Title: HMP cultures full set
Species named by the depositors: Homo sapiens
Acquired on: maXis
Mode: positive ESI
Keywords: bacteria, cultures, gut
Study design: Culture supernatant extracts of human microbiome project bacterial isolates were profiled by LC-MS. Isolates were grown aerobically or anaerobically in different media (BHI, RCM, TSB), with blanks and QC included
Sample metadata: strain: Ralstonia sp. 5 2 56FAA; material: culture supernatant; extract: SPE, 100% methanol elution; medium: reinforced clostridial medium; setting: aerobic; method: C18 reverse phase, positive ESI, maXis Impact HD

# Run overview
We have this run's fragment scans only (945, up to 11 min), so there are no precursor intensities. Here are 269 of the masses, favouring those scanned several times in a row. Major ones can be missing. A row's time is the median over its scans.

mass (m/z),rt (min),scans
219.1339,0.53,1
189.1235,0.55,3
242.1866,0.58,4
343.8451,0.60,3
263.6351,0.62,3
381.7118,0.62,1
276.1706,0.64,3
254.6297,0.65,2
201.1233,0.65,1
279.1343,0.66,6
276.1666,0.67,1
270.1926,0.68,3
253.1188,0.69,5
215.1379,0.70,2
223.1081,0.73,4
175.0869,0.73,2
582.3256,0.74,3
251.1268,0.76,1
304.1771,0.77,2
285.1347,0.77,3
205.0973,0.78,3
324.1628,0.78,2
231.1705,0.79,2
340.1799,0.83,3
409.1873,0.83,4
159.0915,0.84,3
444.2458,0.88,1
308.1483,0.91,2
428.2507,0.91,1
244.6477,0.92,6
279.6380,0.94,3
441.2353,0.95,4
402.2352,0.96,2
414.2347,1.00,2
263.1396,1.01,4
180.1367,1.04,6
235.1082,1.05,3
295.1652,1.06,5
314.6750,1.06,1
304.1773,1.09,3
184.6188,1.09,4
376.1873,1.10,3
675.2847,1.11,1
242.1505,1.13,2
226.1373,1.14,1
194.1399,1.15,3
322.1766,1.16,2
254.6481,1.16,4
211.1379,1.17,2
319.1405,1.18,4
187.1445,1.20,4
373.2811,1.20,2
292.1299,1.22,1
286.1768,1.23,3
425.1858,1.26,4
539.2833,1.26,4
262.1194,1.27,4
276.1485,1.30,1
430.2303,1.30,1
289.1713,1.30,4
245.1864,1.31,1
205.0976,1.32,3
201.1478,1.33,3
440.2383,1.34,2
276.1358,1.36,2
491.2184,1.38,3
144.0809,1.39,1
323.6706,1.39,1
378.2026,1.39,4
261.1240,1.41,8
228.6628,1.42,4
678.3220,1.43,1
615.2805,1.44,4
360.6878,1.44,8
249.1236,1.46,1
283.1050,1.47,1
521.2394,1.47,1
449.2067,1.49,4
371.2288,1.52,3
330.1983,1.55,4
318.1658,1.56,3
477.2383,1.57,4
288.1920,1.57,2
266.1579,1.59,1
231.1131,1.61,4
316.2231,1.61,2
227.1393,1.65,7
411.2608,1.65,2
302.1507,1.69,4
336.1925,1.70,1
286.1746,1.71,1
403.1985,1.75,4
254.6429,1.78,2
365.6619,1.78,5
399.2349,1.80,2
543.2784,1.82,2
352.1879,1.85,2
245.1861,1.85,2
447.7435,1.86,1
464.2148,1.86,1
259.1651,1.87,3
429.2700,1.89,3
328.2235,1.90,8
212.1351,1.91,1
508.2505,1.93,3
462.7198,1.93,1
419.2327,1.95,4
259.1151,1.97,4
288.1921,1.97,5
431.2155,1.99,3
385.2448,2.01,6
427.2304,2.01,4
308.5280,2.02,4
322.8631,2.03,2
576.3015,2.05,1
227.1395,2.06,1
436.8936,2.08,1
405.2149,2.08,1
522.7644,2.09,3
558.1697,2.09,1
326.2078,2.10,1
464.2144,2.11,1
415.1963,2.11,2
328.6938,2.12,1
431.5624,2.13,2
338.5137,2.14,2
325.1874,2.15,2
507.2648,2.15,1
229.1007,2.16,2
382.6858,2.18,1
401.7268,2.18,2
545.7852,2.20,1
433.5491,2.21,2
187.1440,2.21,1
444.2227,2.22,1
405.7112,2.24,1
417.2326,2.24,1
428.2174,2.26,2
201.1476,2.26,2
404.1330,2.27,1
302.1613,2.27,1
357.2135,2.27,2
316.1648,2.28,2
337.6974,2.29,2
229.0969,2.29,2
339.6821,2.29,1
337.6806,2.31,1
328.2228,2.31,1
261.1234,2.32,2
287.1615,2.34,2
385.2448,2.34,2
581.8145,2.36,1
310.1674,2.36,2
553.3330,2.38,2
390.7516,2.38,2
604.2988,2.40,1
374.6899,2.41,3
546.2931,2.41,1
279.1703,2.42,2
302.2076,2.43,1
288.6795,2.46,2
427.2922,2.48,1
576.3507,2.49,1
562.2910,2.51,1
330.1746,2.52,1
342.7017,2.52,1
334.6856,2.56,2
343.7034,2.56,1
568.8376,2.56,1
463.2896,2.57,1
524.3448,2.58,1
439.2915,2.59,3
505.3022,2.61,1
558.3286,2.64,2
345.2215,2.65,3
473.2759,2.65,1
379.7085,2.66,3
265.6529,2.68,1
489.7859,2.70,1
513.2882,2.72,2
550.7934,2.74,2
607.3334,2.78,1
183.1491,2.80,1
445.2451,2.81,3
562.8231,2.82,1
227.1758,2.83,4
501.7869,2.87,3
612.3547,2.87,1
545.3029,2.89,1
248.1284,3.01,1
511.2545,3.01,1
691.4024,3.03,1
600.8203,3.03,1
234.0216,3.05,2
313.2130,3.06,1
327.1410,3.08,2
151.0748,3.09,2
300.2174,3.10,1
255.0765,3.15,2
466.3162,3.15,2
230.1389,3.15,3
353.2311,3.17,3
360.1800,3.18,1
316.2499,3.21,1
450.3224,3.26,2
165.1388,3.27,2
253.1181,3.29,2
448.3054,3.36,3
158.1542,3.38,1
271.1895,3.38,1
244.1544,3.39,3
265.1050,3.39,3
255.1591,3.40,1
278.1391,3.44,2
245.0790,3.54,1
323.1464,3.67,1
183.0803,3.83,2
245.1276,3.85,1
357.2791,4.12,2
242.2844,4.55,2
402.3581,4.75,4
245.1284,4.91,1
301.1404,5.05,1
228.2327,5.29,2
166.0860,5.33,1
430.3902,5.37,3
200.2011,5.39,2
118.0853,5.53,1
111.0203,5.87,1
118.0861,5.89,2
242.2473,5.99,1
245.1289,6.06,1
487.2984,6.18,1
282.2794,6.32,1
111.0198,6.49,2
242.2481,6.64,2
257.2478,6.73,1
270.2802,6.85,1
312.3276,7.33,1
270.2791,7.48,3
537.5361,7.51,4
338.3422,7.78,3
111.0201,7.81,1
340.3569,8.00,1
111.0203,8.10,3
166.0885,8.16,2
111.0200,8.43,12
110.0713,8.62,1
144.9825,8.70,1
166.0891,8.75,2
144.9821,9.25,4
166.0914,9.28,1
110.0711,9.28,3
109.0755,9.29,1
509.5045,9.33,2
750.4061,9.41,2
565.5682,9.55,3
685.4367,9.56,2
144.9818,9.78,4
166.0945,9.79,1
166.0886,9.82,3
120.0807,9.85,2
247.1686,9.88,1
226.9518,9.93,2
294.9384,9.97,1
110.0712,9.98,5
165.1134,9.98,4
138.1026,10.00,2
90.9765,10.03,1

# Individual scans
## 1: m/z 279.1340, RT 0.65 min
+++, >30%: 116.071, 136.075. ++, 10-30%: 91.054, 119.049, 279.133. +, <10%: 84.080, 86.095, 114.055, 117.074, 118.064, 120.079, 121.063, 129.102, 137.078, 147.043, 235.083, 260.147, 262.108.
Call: Neutral formula C14H18N2O4 ([M+H]+); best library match tyrosyl-proline, SMILES NC(Cc1ccc(O)cc1)C(=O)N1CCCC1C(=O)O. (Organic acids and derivatives / Carboxylic acids and derivatives).
Fragment ions: 84.080 C5H10N+ | 86.095 C5H12N+ | 91.054 C7H7+ benzyl/tropylium | 114.055 C5H8NO2+ (piece *N1CCCC1C(=O)O) | 116.071 C5H10NO2+ (piece *N1CCCC1C(=O)O) | 119.049 C8H7O+ | 136.075 C8H10NO+ tyrosine immonium | 147.043 C9H7O2+ | 262.108 C14H16NO4+ (NH3 lost) | 279.133 C14H19N2O4+ (precursor)

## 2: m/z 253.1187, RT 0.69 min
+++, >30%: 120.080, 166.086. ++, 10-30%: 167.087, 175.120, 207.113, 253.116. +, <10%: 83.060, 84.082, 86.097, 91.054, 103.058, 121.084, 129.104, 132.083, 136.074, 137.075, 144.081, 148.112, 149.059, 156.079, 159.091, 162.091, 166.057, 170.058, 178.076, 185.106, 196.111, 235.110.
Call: Formula C12H16N2O4, ion [M+H]+. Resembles Ser-phe (NC(CO)C(=O)NC(Cc1ccccc1)C(=O)O) but not peak for peak; possibly an isomer. Class: Carboxylic acids and derivatives.
Fragment ions: 86.097 C5H12N+ | 144.081 C10H10N+ | 149.059 C9H9O2+ | 162.091 C10H12NO+ (C2H5NO3 lost) | 166.086 C9H12NO2+ (C3H5NO2 lost) | 207.113 C11H15N2O2+ (CH2O2 lost) | 253.116 C12H17N2O4+ (precursor)

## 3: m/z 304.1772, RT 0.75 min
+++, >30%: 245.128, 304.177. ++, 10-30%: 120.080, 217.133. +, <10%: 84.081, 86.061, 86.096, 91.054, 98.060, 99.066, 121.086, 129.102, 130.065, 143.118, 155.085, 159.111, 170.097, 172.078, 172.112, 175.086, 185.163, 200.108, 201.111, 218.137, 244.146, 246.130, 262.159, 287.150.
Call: [M+H]+ of C15H21N5O2; probably N=C(N)NCCCC1NC(=O)C(Cc2ccccc2)NC1=O or a near isomer. Confidence 0.77. Class: Carboxylic acids and derivatives.
Fragment ions: 84.081 C5H10N+ | 86.096 C5H12N+ | 91.054 C7H7+ | 98.060 C5H8NO+ | 130.065 C9H8N+ | 172.112 C12H14N+ | 175.086 C10H11N2O+ | 200.108 C13H14NO+ | 217.133 C13H17N2O+ (C2H5N3O lost) | 245.128 C14H17N2O2+ (CH5N3 lost) | 287.150 C15H19N4O2+ (NH3 lost) | 304.177 C15H22N5O2+ (precursor)

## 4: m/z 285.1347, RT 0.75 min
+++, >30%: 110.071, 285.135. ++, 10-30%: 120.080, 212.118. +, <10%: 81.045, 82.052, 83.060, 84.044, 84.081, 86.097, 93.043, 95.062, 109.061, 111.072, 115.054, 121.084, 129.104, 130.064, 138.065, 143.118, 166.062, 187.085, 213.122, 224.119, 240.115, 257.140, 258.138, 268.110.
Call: [M+H]+ of C15H16N4O2; a weak lead is CYCLO(-HIS-PHE), O=C1NC(Cc2cnc[nH]2)C(=O)NC1Cc1ccccc1 or something close to it. Confidence 0.70. Class: Carboxylic acids and derivatives.
Fragment ions: 81.045 C4H5N2+ | 83.060 C4H7N2+ | 86.097 C5H12N+ | 110.071 C5H8N3+ | 166.062 C7H8N3O2+ | 212.118 C13H14N3+ (C2H3NO2 lost) | 257.140 C14H17N4O+ (CO lost) | 285.135 C15H17N4O2+ (precursor)

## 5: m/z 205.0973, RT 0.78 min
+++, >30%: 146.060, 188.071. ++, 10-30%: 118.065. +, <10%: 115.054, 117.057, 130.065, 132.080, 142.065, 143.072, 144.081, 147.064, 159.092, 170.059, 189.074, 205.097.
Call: C11H12N2O2, seen as [M+H]+. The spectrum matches Tryptophan, NC(Cc1c[nH]c2ccccc12)C(=O)O (MSI level 2). Alternative with the same formula: O=C(O)CNCc1c[nH]c2ccccc12. (Indoles and derivatives).
Fragment ions: 115.054 C9H7+ (C2H6N2O2 lost) | 118.065 C8H8N+ (C3H5NO2 lost) | 130.065 C9H8N+ (C2H5NO2 lost) | 132.080 C9H10N+ (C2H3NO2 lost) | 142.065 C10H8N+ (CH5NO2 lost) | 144.081 C10H10N+ (CH3NO2 lost) | 146.060 C9H8NO+ (C2H5NO lost) | 159.092 C10H11N2+ (CH2O2 lost) | 170.059 C11H8NO+ (H2O + NH3 lost) | 188.071 C11H10NO2+ (NH3 lost) | 205.097 C11H13N2O2+ (precursor)

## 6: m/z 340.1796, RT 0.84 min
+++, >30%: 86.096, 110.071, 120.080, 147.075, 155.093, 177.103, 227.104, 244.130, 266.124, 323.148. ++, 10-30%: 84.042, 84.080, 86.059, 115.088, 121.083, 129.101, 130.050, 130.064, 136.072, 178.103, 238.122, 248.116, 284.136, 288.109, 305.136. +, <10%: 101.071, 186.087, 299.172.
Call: [M+H]+ of C18H21N5O2; a weak lead is Alogliptin, Cn1c(=O)cc(N2CCCC(N)C2)n(Cc2ccccc2C#N)c1=O or something close to it. This scan alone may not settle the call. Confidence 0.58.
Fragment ions: 84.080 C5H10N+ | 86.059 C4H8NO+ | 86.096 C5H12N+ | 101.071 C4H9N2O+ | 110.071 C5H8N3+ | 130.064 C9H8N+ | 155.093 C6H11N4O+ | 177.103 C10H13N2O+ | 227.104 C13H13N3O+• | 238.122 C16H16NO+ | 244.130 C13H16N4O+• | 323.148 C18H19N4O2+ (NH3 lost)
Possible structures for C18H21N5O2 [M+H]+ (probability): Alogliptin, Cn1c(=O)cc(N2CCCC(N)C2)n(Cc2ccccc2C#N)c1=O: 33% | other: 67%

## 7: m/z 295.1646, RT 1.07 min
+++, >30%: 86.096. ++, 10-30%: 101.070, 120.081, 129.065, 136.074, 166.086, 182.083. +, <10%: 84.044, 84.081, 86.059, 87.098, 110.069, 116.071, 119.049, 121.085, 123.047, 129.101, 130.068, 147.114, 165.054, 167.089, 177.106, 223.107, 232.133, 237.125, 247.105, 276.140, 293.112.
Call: [M+H]+ of C15H22N2O4; probably H-Leu-Tyr-OH, CC(C)CC(N)C(=O)NC(Cc1ccc(O)cc1)C(=O)O or a near isomer. Confidence 0.79. Class: Carboxylic acids and derivatives.
Fragment ions: 84.081 C5H10N+ | 86.096 C5H12N+ | 101.070 C4H9N2O+ | 116.071 C5H10NO2+ | 129.065 C5H9N2O2+ | 165.054 C9H9O3+ | 166.086 C9H12NO2+ | 182.083 C12H10N2+• | 223.107 C11H15N2O3+ (C4H8O lost)
Possible structures for C15H22N2O4 [M+H]+ (probability): H-Leu-Tyr-OH, CC(C)CC(N)C(=O)NC(Cc1ccc(O)cc1)C(=O)O: 33% | Ile-Tyr, CCC(C)C(N)C(=O)NC(Cc1ccc(O)cc1)C(=O)O: 11% | other: 56%

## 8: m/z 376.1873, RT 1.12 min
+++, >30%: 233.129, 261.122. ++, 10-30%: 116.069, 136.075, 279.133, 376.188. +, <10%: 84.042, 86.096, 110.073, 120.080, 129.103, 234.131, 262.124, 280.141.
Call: [M+H]+ of C19H25N3O5; probably Pro-Tyr-Pro, O=C(NC(Cc1ccc(O)cc1)C(=O)N1CCCC1C(=O)O)C1CCCN1 or a near isomer. Confidence 0.73.
Fragment ions: 86.096 C5H12N+ | 116.069 C5H10NO2+ | 136.075 C8H10NO+ | 233.129 C13H17N2O2+ | 261.122 C14H17N2O3+ | 279.133 C14H19N2O4+ (C5H7NO lost) | 376.188 C19H26N3O5+ (precursor)

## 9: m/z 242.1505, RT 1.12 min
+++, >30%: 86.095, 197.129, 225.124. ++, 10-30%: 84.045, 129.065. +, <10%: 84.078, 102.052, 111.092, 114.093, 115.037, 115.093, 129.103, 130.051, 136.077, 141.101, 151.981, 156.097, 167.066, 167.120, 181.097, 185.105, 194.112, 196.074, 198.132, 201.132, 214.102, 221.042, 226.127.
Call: [M+H]+ of C11H19N3O3; a weak lead is CC(C)CC1NC(=O)C(CCC(N)=O)NC1=O or something close to it. Confidence 0.66. Class: Carboxylic acids and derivatives.
Fragment ions: 84.045 C4H6NO+ | 86.095 C5H12N+ | 111.092 C6H11N2+ | 129.065 C5H9N2O2+ | 141.101 C7H13N2O+ | 181.097 C9H13N2O2+ (C2H7NO lost) | 197.129 C10H17N2O2+ (CH3NO lost) | 225.124 C11H17N2O3+ (NH3 lost)

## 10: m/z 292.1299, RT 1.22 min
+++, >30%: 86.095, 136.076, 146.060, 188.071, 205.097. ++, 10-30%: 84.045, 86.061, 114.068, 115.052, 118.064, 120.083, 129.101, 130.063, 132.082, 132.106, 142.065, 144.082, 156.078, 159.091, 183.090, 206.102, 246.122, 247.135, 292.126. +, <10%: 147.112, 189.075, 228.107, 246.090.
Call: [M+H]+ of C14H17N3O4; probably NC(CO)C(=O)NC(Cc1c[nH]c2ccccc12)C(=O)O or a near isomer. Confidence 0.70. Class: Carboxylic acids and derivatives.
Fragment ions: 84.045 C4H6NO+ | 86.061 C4H8NO+ | 86.095 C5H12N+ | 118.064 C8H8N+ | 132.082 C9H10N+ | 136.076 C8H10NO+ | 142.065 C10H8N+ | 144.082 C10H10N+ | 146.060 C9H8NO+ | 159.091 C10H11N2+ | 183.090 C12H11N2+ | 188.071 C11H10NO2+ | 205.097 C11H13N2O2+ (C3H5NO2 lost) | 246.122 C13H16N3O2+ (CH2O2 lost) | 292.126 C14H18N3O4+ (precursor)

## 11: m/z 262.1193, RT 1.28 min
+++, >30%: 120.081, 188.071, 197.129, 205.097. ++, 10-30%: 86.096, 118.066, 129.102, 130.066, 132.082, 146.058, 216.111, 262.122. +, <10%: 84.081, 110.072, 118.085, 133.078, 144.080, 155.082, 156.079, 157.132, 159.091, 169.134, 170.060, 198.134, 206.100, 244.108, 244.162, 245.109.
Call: [M+H]+ of C13H15N3O3; probably Glycyl-tryptophan, NCC(=O)NC(Cc1c[nH]c2ccccc12)C(=O)O or a near isomer. Confidence 0.71. Class: Carboxylic acids and derivatives.
Fragment ions: 84.081 C5H10N+ | 86.096 C5H12N+ | 118.066 C8H8N+ | 118.085 C5H12NO2+ | 144.080 C10H10N+ | 155.082 C7H11N2O2+ | 159.091 C10H11N2+ | 170.060 C11H8NO+ (C2H8N2O2 lost) | 188.071 C11H10NO2+ (C2H6N2O lost) | 205.097 C11H13N2O2+ (C2H3NO lost) | 216.111 C12H14N3O+ (CH2O2 lost) | 244.108 C13H14N3O2+ (H2O lost)

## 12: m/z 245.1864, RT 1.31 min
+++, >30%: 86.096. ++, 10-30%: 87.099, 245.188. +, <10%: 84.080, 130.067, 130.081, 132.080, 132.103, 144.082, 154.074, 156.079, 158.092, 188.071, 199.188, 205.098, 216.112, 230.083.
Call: [M+H]+ of C12H24N2O3; probably Leucylleucine, CC(C)CC(N)C(=O)NC(CC(C)C)C(=O)O or a near isomer. Confidence 0.72. Class: Carboxylic acids and derivatives.
Fragment ions: 84.080 C5H10N+ | 86.096 C5H12N+ | 132.080 C9H10N+ | 132.103 C6H14NO2+

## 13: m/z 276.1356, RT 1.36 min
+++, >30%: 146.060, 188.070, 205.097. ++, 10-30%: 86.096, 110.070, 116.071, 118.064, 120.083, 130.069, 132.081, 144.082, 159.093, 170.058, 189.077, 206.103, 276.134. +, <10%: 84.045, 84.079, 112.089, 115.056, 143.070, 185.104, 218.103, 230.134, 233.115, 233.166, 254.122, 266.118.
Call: [M+H]+ of C14H17N3O3; a weak lead is Alanyl-tryptophan, CC(N)C(=O)NC(Cc1c[nH]c2ccccc12)C(=O)O or something close to it. Confidence 0.68. Class: Carboxylic acids and derivatives.
Fragment ions: 84.045 C4H6NO+ | 86.096 C5H12N+ | 110.070 C5H8N3+ | 116.071 C5H10NO2+ | 118.064 C8H8N+ | 132.081 C9H10N+ | 143.070 C7H11O3+ | 144.082 C10H10N+ | 146.060 C9H8NO+ | 188.070 C11H10NO2+ (C3H8N2O lost) | 189.077 C11H11NO2+• | 205.097 C11H13N2O2+ (C3H5NO lost) | 276.134 C14H18N3O3+ (precursor)

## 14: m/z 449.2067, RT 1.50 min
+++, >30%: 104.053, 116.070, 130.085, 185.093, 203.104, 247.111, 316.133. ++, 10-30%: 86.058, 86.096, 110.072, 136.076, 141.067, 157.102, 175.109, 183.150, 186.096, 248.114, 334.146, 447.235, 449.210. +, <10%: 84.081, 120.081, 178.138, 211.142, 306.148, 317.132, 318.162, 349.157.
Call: [M+H]+ of C18H32N4O7S; a weak lead is CSCCC(NC(=O)C(NC(=O)C(N)C(C)O)C(C)O)C(=O)N1CCCC1C(=O)O or something close to it. Confidence 0.54. Class: Carboxylic acids and derivatives.
Fragment ions: 84.081 C5H10N+ | 86.096 C5H12N+ | 104.053 C4H10NS+ | 110.072 C5H8N3+ | 116.070 C5H10NO2+ | 130.085 C6H12NO2+ | 136.076 C8H10NO+ | 157.102 C12H13+ | 175.109 C7H15N2O3+ | 178.138 C7H20N3S+ | 185.093 C8H13N2O3+ | 203.104 C11H13N3O+• | 211.142 C11H19N2O2+ | 247.111 C10H19N2O3S+ | 306.148 C12H24N3O4S+ | 316.133 C13H22N3O4S+ | 318.162 C17H24N3OS+ | 449.210 C18H33N4O7S+ (precursor)

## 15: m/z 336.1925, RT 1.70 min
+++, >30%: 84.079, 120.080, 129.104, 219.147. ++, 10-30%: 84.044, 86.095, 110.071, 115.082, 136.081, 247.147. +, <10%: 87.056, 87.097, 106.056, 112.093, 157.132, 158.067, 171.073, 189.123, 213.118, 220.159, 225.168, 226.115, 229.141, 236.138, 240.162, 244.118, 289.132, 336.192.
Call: [M+H]+ of C17H25N3O4; a weak lead is Phe-Val-Ala, CC(NC(=O)C(NC(=O)C(N)Cc1ccccc1)C(C)C)C(=O)O or something close to it. This scan alone may not settle the call. Confidence 0.50.
Fragment ions: 84.044 C4H6NO+ | 86.095 C5H12N+ | 87.056 C3H7N2O+ | 110.071 C5H8N3+ | 157.132 C8H17N2O+ | 189.123 C8H17N2O3+ | 236.138 C12H18N3O2+ | 336.192 C17H26N3O4+ (precursor)
Possible structures for C17H25N3O4 [M+H]+ (probability): Phe-Val-Ala, CC(NC(=O)C(NC(=O)C(N)Cc1ccccc1)C(C)C)C(=O)O: 14% | Phe-Ala-Val, CC(NC(=O)C(N)Cc1ccccc1)C(=O)NC(C(=O)O)C(C)C: 10% | other: 76%

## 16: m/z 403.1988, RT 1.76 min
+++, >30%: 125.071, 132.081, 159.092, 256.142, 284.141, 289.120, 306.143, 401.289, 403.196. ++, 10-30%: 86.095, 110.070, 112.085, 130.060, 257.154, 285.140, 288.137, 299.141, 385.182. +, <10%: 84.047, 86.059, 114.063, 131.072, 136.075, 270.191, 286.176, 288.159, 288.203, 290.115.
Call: [M+H]+ of C20H26N4O5; a weak lead is CC(O)C(NC(=O)C(Cc1c[nH]c2ccccc12)NC(=O)C1CCCN1)C(=O)O or something close to it. Confidence 0.62. Class: Carboxylic acids and derivatives.
Fragment ions: 86.095 C5H12N+ | 110.070 C5H8N3+ | 125.071 C6H9N2O+ | 130.060 C4H8N3O2+ | 132.081 C9H10N+ | 136.075 C8H10NO+ | 159.092 C10H11N2+ | 256.142 C15H18N3O+ | 257.154 C17H21O2+ | 288.159 C17H22NO3+ | 306.143 C15H20N3O4+ (C5H7NO lost) | 403.196 C20H27N4O5+ (precursor)

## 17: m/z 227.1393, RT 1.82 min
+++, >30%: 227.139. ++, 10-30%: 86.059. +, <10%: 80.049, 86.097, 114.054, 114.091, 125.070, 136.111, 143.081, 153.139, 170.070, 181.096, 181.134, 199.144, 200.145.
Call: cyclo(L-Leu-L-4-Hyp), C11H18N2O3, [M+H]+, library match (level 2). SMILES CC(C)CC1NC(=O)C2CC(O)CN2C1=O Regioisomers cannot be ruled out by MS2. (Carboxylic acids and derivatives).
Fragment ions: 86.059 C4H8NO+ | 86.097 C5H12N+ | 114.054 C5H8NO2+ | 114.091 C6H12NO+ | 136.111 C9H14N+ (C2H5NO3 lost) | 143.081 C6H11N2O2+ (C5H8O lost) | 153.139 C9H17N2+ (C2H2O3 lost) | 181.134 C10H17N2O+ (CH2O2 lost) | 199.144 C10H19N2O2+ (CO lost) | 227.139 C11H19N2O3+ (precursor)

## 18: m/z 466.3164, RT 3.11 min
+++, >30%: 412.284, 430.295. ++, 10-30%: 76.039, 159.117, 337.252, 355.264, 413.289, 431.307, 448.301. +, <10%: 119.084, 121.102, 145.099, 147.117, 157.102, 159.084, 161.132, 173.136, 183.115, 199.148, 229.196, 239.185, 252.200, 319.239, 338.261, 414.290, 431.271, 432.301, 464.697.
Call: Formula C26H43NO6, ion [M+H]+. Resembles glycohyocholic acid (CC(CCC(=O)NCC(=O)O)C1CCC2C3C(O)C(O)C4CC(O)CCC4(C)C3CCC12C) but not peak for peak; possibly an isomer. (Lipids and lipid-like molecules / Steroids and steroid derivatives).
Fragment ions: 76.039 C2H6NO2+ | 319.239 C24H31+ | 337.252 C24H33O+ | 355.264 C24H35O2+ | 412.284 C26H38NO3+ (3 H2O lost) | 430.295 C26H40NO4+ (2 H2O lost)

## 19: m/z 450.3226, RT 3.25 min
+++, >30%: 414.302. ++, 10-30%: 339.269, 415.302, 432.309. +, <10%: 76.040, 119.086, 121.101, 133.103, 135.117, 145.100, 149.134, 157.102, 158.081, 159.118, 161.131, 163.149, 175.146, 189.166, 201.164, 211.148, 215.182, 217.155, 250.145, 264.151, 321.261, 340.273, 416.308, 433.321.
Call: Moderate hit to Glycoursodeoxycholic acid, CC(CCC(=O)NCC(=O)O)C1CCC2C3C(O)CC4CC(O)CCC4(C)C3CCC12C; C26H43NO5 as [M+H]+. The formula is firmer than the structure. The spectrum does not separate it from Glycohyodeoxycholic acid (CC(CCC(=O)NCC(=O)O)C1CCC2C3CC(O)C4CC(O)CCC4(C)C3CCC12C). Class: Steroids and steroid derivatives.
Fragment ions: 121.101 C9H13+ | 135.117 C10H15+ | 158.081 C7H12NO3+ | 161.131 C12H17+ | 163.149 C12H19+ | 201.164 C15H21+ | 211.148 C16H19+ | 321.261 C17H37O5+ | 339.269 C24H35O+ | 414.302 C26H40NO3+ (2 H2O lost) | 432.309 C26H42NO4+ (H2O lost)

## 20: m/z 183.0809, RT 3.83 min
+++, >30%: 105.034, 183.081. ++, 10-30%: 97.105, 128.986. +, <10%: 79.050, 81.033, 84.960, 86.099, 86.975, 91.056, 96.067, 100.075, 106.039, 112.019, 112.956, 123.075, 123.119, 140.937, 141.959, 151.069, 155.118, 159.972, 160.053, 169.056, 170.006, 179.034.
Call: Tentatively Benzophenone, O=C(c1ccccc1)c1ccccc1 (C13H10O, [M+H]+). Confidence 0.57.
Fragment ions: 81.033 C5H5O+ | 105.034 C7H5O+ (C6H6 lost) | 183.081 C13H11O+ (precursor)
Possible structures for C13H10O [M+H]+ (probability): Benzophenone, O=C(c1ccccc1)c1ccccc1: 57% | other: 43%

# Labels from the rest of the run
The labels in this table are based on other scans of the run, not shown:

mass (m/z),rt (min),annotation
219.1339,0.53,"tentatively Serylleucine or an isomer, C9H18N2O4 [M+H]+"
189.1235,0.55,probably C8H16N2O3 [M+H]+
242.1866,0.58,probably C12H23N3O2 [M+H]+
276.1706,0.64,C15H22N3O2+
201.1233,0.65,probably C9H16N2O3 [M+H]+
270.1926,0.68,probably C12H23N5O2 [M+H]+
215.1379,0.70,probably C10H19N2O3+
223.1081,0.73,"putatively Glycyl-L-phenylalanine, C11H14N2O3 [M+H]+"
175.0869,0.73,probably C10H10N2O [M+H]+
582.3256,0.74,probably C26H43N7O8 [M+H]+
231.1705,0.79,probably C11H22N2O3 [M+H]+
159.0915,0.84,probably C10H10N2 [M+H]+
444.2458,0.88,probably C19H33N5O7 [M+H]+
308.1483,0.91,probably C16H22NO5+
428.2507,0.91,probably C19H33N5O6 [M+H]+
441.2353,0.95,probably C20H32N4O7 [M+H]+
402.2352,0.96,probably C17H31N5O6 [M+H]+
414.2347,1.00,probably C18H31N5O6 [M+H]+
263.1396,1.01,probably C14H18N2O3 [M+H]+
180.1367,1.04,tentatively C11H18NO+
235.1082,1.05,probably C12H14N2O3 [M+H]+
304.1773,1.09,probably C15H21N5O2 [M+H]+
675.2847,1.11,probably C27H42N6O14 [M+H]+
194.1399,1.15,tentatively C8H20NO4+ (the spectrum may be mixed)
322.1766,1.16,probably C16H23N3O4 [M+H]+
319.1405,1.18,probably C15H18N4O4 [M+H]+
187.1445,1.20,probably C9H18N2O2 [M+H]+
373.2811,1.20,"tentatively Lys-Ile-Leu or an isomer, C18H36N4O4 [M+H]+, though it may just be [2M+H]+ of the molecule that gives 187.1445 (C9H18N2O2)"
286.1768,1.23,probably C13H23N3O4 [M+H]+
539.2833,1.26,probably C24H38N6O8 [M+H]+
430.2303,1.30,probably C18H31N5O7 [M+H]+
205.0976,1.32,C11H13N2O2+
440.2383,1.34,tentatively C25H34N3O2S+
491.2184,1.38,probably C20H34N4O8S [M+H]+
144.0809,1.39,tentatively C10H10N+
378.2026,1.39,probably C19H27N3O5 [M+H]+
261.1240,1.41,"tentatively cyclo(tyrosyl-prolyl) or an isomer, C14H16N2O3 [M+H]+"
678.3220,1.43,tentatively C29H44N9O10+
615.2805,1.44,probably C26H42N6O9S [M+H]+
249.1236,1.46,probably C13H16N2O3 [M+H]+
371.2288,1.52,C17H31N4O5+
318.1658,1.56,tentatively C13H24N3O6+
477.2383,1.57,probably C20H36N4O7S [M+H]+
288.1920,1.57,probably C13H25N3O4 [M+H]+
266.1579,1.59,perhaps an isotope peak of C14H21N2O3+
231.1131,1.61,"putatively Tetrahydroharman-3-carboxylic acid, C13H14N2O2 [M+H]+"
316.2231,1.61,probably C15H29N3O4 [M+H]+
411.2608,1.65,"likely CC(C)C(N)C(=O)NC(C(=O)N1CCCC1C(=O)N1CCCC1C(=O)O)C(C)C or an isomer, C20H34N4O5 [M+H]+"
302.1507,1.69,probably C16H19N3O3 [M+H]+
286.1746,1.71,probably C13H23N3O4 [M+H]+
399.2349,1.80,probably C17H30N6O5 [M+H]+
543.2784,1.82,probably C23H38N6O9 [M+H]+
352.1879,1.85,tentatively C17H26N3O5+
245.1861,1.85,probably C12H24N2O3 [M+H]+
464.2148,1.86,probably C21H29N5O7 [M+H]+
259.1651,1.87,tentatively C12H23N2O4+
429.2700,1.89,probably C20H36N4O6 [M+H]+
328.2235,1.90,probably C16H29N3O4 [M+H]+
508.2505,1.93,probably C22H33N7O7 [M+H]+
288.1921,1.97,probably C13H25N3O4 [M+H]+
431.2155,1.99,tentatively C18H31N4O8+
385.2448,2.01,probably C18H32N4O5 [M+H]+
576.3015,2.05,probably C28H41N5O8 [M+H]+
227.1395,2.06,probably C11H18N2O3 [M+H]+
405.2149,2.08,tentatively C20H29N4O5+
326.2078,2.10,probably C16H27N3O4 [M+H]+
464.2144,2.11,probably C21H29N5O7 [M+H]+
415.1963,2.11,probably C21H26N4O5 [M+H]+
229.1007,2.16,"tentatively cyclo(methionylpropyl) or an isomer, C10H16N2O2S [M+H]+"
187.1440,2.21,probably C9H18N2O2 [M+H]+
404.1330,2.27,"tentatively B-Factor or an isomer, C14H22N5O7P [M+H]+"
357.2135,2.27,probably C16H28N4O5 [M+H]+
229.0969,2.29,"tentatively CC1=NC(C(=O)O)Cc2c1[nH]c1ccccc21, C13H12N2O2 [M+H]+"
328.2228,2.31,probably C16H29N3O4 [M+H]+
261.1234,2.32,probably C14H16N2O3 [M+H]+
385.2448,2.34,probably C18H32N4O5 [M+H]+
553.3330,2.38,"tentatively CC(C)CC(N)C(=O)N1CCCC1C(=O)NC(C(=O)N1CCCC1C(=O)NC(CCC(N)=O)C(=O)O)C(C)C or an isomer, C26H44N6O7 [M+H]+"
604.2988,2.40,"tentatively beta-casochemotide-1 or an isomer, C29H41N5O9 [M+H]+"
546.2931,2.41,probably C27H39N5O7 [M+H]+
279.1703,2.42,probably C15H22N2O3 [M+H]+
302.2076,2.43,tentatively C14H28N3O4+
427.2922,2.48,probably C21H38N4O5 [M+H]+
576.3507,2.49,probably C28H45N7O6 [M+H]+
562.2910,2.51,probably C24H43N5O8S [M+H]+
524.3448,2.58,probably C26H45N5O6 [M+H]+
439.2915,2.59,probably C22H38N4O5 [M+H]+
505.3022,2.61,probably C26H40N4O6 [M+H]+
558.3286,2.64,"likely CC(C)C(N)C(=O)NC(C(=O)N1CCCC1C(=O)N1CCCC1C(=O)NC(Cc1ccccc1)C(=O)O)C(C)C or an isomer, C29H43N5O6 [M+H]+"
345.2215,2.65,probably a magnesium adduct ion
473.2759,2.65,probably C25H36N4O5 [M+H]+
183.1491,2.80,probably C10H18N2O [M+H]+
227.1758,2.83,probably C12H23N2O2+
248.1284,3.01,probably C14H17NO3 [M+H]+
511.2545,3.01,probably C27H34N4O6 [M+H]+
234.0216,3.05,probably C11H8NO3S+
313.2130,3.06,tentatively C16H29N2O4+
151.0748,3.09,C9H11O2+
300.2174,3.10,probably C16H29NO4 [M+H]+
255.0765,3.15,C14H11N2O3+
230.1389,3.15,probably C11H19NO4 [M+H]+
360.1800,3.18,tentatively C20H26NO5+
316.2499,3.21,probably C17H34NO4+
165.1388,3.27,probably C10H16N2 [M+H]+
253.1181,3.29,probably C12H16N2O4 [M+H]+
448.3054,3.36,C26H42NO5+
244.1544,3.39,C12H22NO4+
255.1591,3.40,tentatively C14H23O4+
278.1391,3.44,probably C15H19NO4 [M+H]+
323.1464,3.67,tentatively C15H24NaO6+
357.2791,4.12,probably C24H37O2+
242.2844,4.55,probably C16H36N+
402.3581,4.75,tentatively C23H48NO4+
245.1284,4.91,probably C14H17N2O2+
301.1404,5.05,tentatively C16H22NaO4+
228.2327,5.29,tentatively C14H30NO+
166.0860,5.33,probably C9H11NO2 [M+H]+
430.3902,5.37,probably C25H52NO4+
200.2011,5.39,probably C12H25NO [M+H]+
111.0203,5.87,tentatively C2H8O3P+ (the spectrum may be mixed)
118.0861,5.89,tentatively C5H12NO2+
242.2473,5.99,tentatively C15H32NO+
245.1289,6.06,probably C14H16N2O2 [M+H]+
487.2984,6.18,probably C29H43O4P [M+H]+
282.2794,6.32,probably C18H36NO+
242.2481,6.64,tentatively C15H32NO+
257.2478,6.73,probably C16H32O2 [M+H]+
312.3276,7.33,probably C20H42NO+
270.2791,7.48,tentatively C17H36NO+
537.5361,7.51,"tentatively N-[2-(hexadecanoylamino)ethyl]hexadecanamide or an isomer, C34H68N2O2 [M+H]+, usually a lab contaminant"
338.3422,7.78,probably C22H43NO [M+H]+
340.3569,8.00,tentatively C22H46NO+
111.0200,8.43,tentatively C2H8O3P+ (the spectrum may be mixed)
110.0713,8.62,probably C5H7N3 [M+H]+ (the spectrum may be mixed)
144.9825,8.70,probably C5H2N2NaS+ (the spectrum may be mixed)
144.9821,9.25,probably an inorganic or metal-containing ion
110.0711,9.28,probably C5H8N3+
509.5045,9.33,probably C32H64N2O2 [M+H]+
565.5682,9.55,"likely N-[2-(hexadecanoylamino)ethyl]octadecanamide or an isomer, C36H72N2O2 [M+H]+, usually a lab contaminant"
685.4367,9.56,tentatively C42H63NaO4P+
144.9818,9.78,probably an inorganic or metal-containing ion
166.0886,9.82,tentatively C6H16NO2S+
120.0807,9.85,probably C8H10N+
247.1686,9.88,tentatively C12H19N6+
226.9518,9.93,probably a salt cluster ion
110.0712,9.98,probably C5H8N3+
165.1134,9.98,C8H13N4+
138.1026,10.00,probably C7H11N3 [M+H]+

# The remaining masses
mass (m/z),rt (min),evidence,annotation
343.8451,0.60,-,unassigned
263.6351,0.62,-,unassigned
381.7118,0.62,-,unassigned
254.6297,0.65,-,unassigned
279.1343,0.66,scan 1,"putatively tyrosyl-proline, C14H18N2O4 [M+H]+"
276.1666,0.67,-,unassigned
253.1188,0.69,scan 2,"tentatively Ser-phe or an isomer, C12H16N2O4 [M+H]+"
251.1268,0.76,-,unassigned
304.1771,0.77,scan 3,"likely N=C(N)NCCCC1NC(=O)C(Cc2ccccc2)NC1=O or an isomer, C15H21N5O2 [M+H]+"
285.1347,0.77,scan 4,"tentatively CYCLO(-HIS-PHE) or an isomer, C15H16N4O2 [M+H]+"
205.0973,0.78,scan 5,"putatively Tryptophan or an isomer, C11H12N2O2 [M+H]+"
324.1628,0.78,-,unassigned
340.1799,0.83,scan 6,"tentatively Alogliptin or an isomer, C18H21N5O2 [M+H]+"
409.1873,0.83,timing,probably [2M+H]+ of the molecule that gives 205.0973 (putatively Tryptophan or an isomer)
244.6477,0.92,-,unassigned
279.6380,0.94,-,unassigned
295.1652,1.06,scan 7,"likely H-Leu-Tyr-OH or an isomer, C15H22N2O4 [M+H]+"
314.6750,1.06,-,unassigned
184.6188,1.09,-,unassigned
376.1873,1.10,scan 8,"likely Pro-Tyr-Pro or an isomer, C19H25N3O5 [M+H]+"
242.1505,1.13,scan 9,"tentatively CC(C)CC1NC(=O)C(CCC(N)=O)NC1=O or an isomer, C11H19N3O3 [M+H]+"
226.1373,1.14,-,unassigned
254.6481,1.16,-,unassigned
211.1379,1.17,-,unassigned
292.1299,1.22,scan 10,"likely NC(CO)C(=O)NC(Cc1c[nH]c2ccccc12)C(=O)O or an isomer, C14H17N3O4 [M+H]+"
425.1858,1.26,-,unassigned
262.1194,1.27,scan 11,"likely Glycyl-tryptophan or an isomer, C13H15N3O3 [M+H]+"
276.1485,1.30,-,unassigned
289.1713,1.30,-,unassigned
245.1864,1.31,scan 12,"likely Leucylleucine or an isomer, C12H24N2O3 [M+H]+"
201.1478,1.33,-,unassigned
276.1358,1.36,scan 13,"tentatively Alanyl-tryptophan or an isomer, C14H17N3O3 [M+H]+"
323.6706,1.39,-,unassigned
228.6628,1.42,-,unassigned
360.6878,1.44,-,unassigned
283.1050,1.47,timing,probably [M+Na]+ of the molecule that gives 261.1240 (tentatively cyclo(tyrosyl-prolyl) or an isomer)
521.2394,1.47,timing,probably [2M+H]+ of the molecule that gives 261.1240 (tentatively cyclo(tyrosyl-prolyl) or an isomer)
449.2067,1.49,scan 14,"tentatively CSCCC(NC(=O)C(NC(=O)C(N)C(C)O)C(C)O)C(=O)N1CCCC1C(=O)O or an isomer, C18H32N4O7S [M+H]+"
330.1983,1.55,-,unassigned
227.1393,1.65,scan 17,"putatively cyclo(L-Leu-L-4-Hyp) or an isomer, C11H18N2O3 [M+H]+"
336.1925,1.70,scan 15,"tentatively Phe-Val-Ala or an isomer, C17H25N3O4 [M+H]+"
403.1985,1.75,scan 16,"tentatively CC(O)C(NC(=O)C(Cc1c[nH]c2ccccc12)NC(=O)C1CCCN1)C(=O)O or an isomer, C20H26N4O5 [M+H]+"
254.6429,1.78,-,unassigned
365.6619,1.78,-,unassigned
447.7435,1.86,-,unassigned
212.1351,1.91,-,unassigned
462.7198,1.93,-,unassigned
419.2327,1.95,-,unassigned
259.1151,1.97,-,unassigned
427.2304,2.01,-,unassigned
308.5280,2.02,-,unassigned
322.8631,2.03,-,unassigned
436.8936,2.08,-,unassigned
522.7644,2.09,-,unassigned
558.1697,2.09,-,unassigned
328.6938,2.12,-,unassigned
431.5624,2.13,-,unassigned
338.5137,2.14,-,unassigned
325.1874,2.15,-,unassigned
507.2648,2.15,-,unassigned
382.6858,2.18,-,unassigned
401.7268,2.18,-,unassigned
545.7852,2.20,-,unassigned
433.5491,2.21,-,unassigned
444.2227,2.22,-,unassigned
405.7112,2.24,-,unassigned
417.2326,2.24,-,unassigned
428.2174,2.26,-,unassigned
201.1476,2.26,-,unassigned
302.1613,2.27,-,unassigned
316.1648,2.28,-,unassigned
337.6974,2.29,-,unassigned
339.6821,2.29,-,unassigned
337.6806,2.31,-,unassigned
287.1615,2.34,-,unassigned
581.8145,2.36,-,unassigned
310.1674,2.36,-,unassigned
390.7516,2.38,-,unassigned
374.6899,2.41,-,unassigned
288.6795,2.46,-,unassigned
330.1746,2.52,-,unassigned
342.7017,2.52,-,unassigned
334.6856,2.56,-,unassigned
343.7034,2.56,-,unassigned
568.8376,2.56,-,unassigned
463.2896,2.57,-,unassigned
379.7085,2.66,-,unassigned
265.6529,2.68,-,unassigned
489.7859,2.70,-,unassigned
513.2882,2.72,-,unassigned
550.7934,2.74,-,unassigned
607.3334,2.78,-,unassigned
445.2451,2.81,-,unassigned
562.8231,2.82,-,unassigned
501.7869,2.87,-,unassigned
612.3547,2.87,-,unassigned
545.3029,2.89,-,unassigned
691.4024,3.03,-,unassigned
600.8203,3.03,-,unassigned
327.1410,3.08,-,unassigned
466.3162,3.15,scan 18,"tentatively glycohyocholic acid or an isomer, C26H43NO6 [M+H]+"
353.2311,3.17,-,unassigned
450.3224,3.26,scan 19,"tentatively Glycoursodeoxycholic acid or an isomer, C26H43NO5 [M+H]+"
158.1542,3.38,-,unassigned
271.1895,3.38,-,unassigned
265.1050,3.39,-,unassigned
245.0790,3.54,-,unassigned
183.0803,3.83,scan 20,"tentatively Benzophenone, C13H10O [M+H]+, usually a lab contaminant"
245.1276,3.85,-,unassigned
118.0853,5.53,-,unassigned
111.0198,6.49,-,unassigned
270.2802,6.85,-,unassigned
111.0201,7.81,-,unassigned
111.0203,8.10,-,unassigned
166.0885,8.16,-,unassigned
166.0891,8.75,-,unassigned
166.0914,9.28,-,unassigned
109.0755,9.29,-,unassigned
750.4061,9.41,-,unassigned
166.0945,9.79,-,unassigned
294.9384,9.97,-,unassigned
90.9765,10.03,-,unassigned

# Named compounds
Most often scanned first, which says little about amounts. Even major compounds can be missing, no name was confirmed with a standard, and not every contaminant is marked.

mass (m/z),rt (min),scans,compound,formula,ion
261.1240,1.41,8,tentatively cyclo(tyrosyl-prolyl) or an isomer,C14H16N2O3,[M+H]+
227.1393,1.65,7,putatively cyclo(L-Leu-L-4-Hyp) or an isomer,C11H18N2O3,[M+H]+
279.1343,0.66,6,putatively tyrosyl-proline,C14H18N2O4,[M+H]+
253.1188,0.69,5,tentatively Ser-phe or an isomer,C12H16N2O4,[M+H]+
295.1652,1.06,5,likely H-Leu-Tyr-OH or an isomer,C15H22N2O4,[M+H]+
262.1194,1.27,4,likely Glycyl-tryptophan or an isomer,C13H15N3O3,[M+H]+
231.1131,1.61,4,putatively Tetrahydroharman-3-carboxylic acid,C13H14N2O2,[M+H]+
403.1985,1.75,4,tentatively CC(O)C(NC(=O)C(Cc1c[nH]c2ccccc12)NC(=O)C1CCCN1)C(=O)O or an isomer,C20H26N4O5,[M+H]+
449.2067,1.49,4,tentatively CSCCC(NC(=O)C(NC(=O)C(N)C(C)O)C(C)O)C(=O)N1CCCC1C(=O)O or an isomer,C18H32N4O7S,[M+H]+
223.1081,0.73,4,putatively Glycyl-L-phenylalanine,C11H14N2O3,[M+H]+
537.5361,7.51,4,"tentatively N-[2-(hexadecanoylamino)ethyl]hexadecanamide or an isomer, usually a lab contaminant",C34H68N2O2,[M+H]+
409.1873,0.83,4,putatively Tryptophan or an isomer,C11H12N2O2,probably [2M+H]+
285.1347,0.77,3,tentatively CYCLO(-HIS-PHE) or an isomer,C15H16N4O2,[M+H]+
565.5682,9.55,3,"likely N-[2-(hexadecanoylamino)ethyl]octadecanamide or an isomer, usually a lab contaminant",C36H72N2O2,[M+H]+
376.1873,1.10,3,likely Pro-Tyr-Pro or an isomer,C19H25N3O5,[M+H]+
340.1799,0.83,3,tentatively Alogliptin or an isomer,C18H21N5O2,[M+H]+
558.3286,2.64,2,likely CC(C)C(N)C(=O)NC(C(=O)N1CCCC1C(=O)N1CCCC1C(=O)NC(Cc1ccccc1)C(=O)O)C(C)C or an isomer,C29H43N5O6,[M+H]+
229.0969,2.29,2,tentatively CC1=NC(C(=O)O)Cc2c1[nH]c1ccccc21,C13H12N2O2,[M+H]+
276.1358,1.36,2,tentatively Alanyl-tryptophan or an isomer,C14H17N3O3,[M+H]+
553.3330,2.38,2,tentatively CC(C)CC(N)C(=O)N1CCCC1C(=O)NC(C(=O)N1CCCC1C(=O)NC(CCC(N)=O)C(=O)O)C(C)C or an isomer,C26H44N6O7,[M+H]+
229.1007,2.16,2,tentatively cyclo(methionylpropyl) or an isomer,C10H16N2O2S,[M+H]+
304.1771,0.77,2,likely N=C(N)NCCCC1NC(=O)C(Cc2ccccc2)NC1=O or an isomer,C15H21N5O2,[M+H]+
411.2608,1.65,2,likely CC(C)C(N)C(=O)NC(C(=O)N1CCCC1C(=O)N1CCCC1C(=O)O)C(C)C or an isomer,C20H34N4O5,[M+H]+
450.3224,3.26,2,tentatively Glycoursodeoxycholic acid or an isomer,C26H43NO5,[M+H]+
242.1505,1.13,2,tentatively CC(C)CC1NC(=O)C(CCC(N)=O)NC1=O or an isomer,C11H19N3O3,[M+H]+
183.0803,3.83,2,"tentatively Benzophenone, usually a lab contaminant",C13H10O,[M+H]+
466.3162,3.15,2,tentatively glycohyocholic acid or an isomer,C26H43NO6,[M+H]+
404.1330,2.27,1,tentatively B-Factor or an isomer,C14H22N5O7P,[M+H]+
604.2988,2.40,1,tentatively beta-casochemotide-1 or an isomer,C29H41N5O9,[M+H]+
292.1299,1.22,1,likely NC(CO)C(=O)NC(Cc1c[nH]c2ccccc12)C(=O)O or an isomer,C14H17N3O4,[M+H]+
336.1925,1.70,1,tentatively Phe-Val-Ala or an isomer,C17H25N3O4,[M+H]+
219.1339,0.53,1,tentatively Serylleucine or an isomer,C9H18N2O4,[M+H]+
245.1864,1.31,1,likely Leucylleucine or an isomer,C12H24N2O3,[M+H]+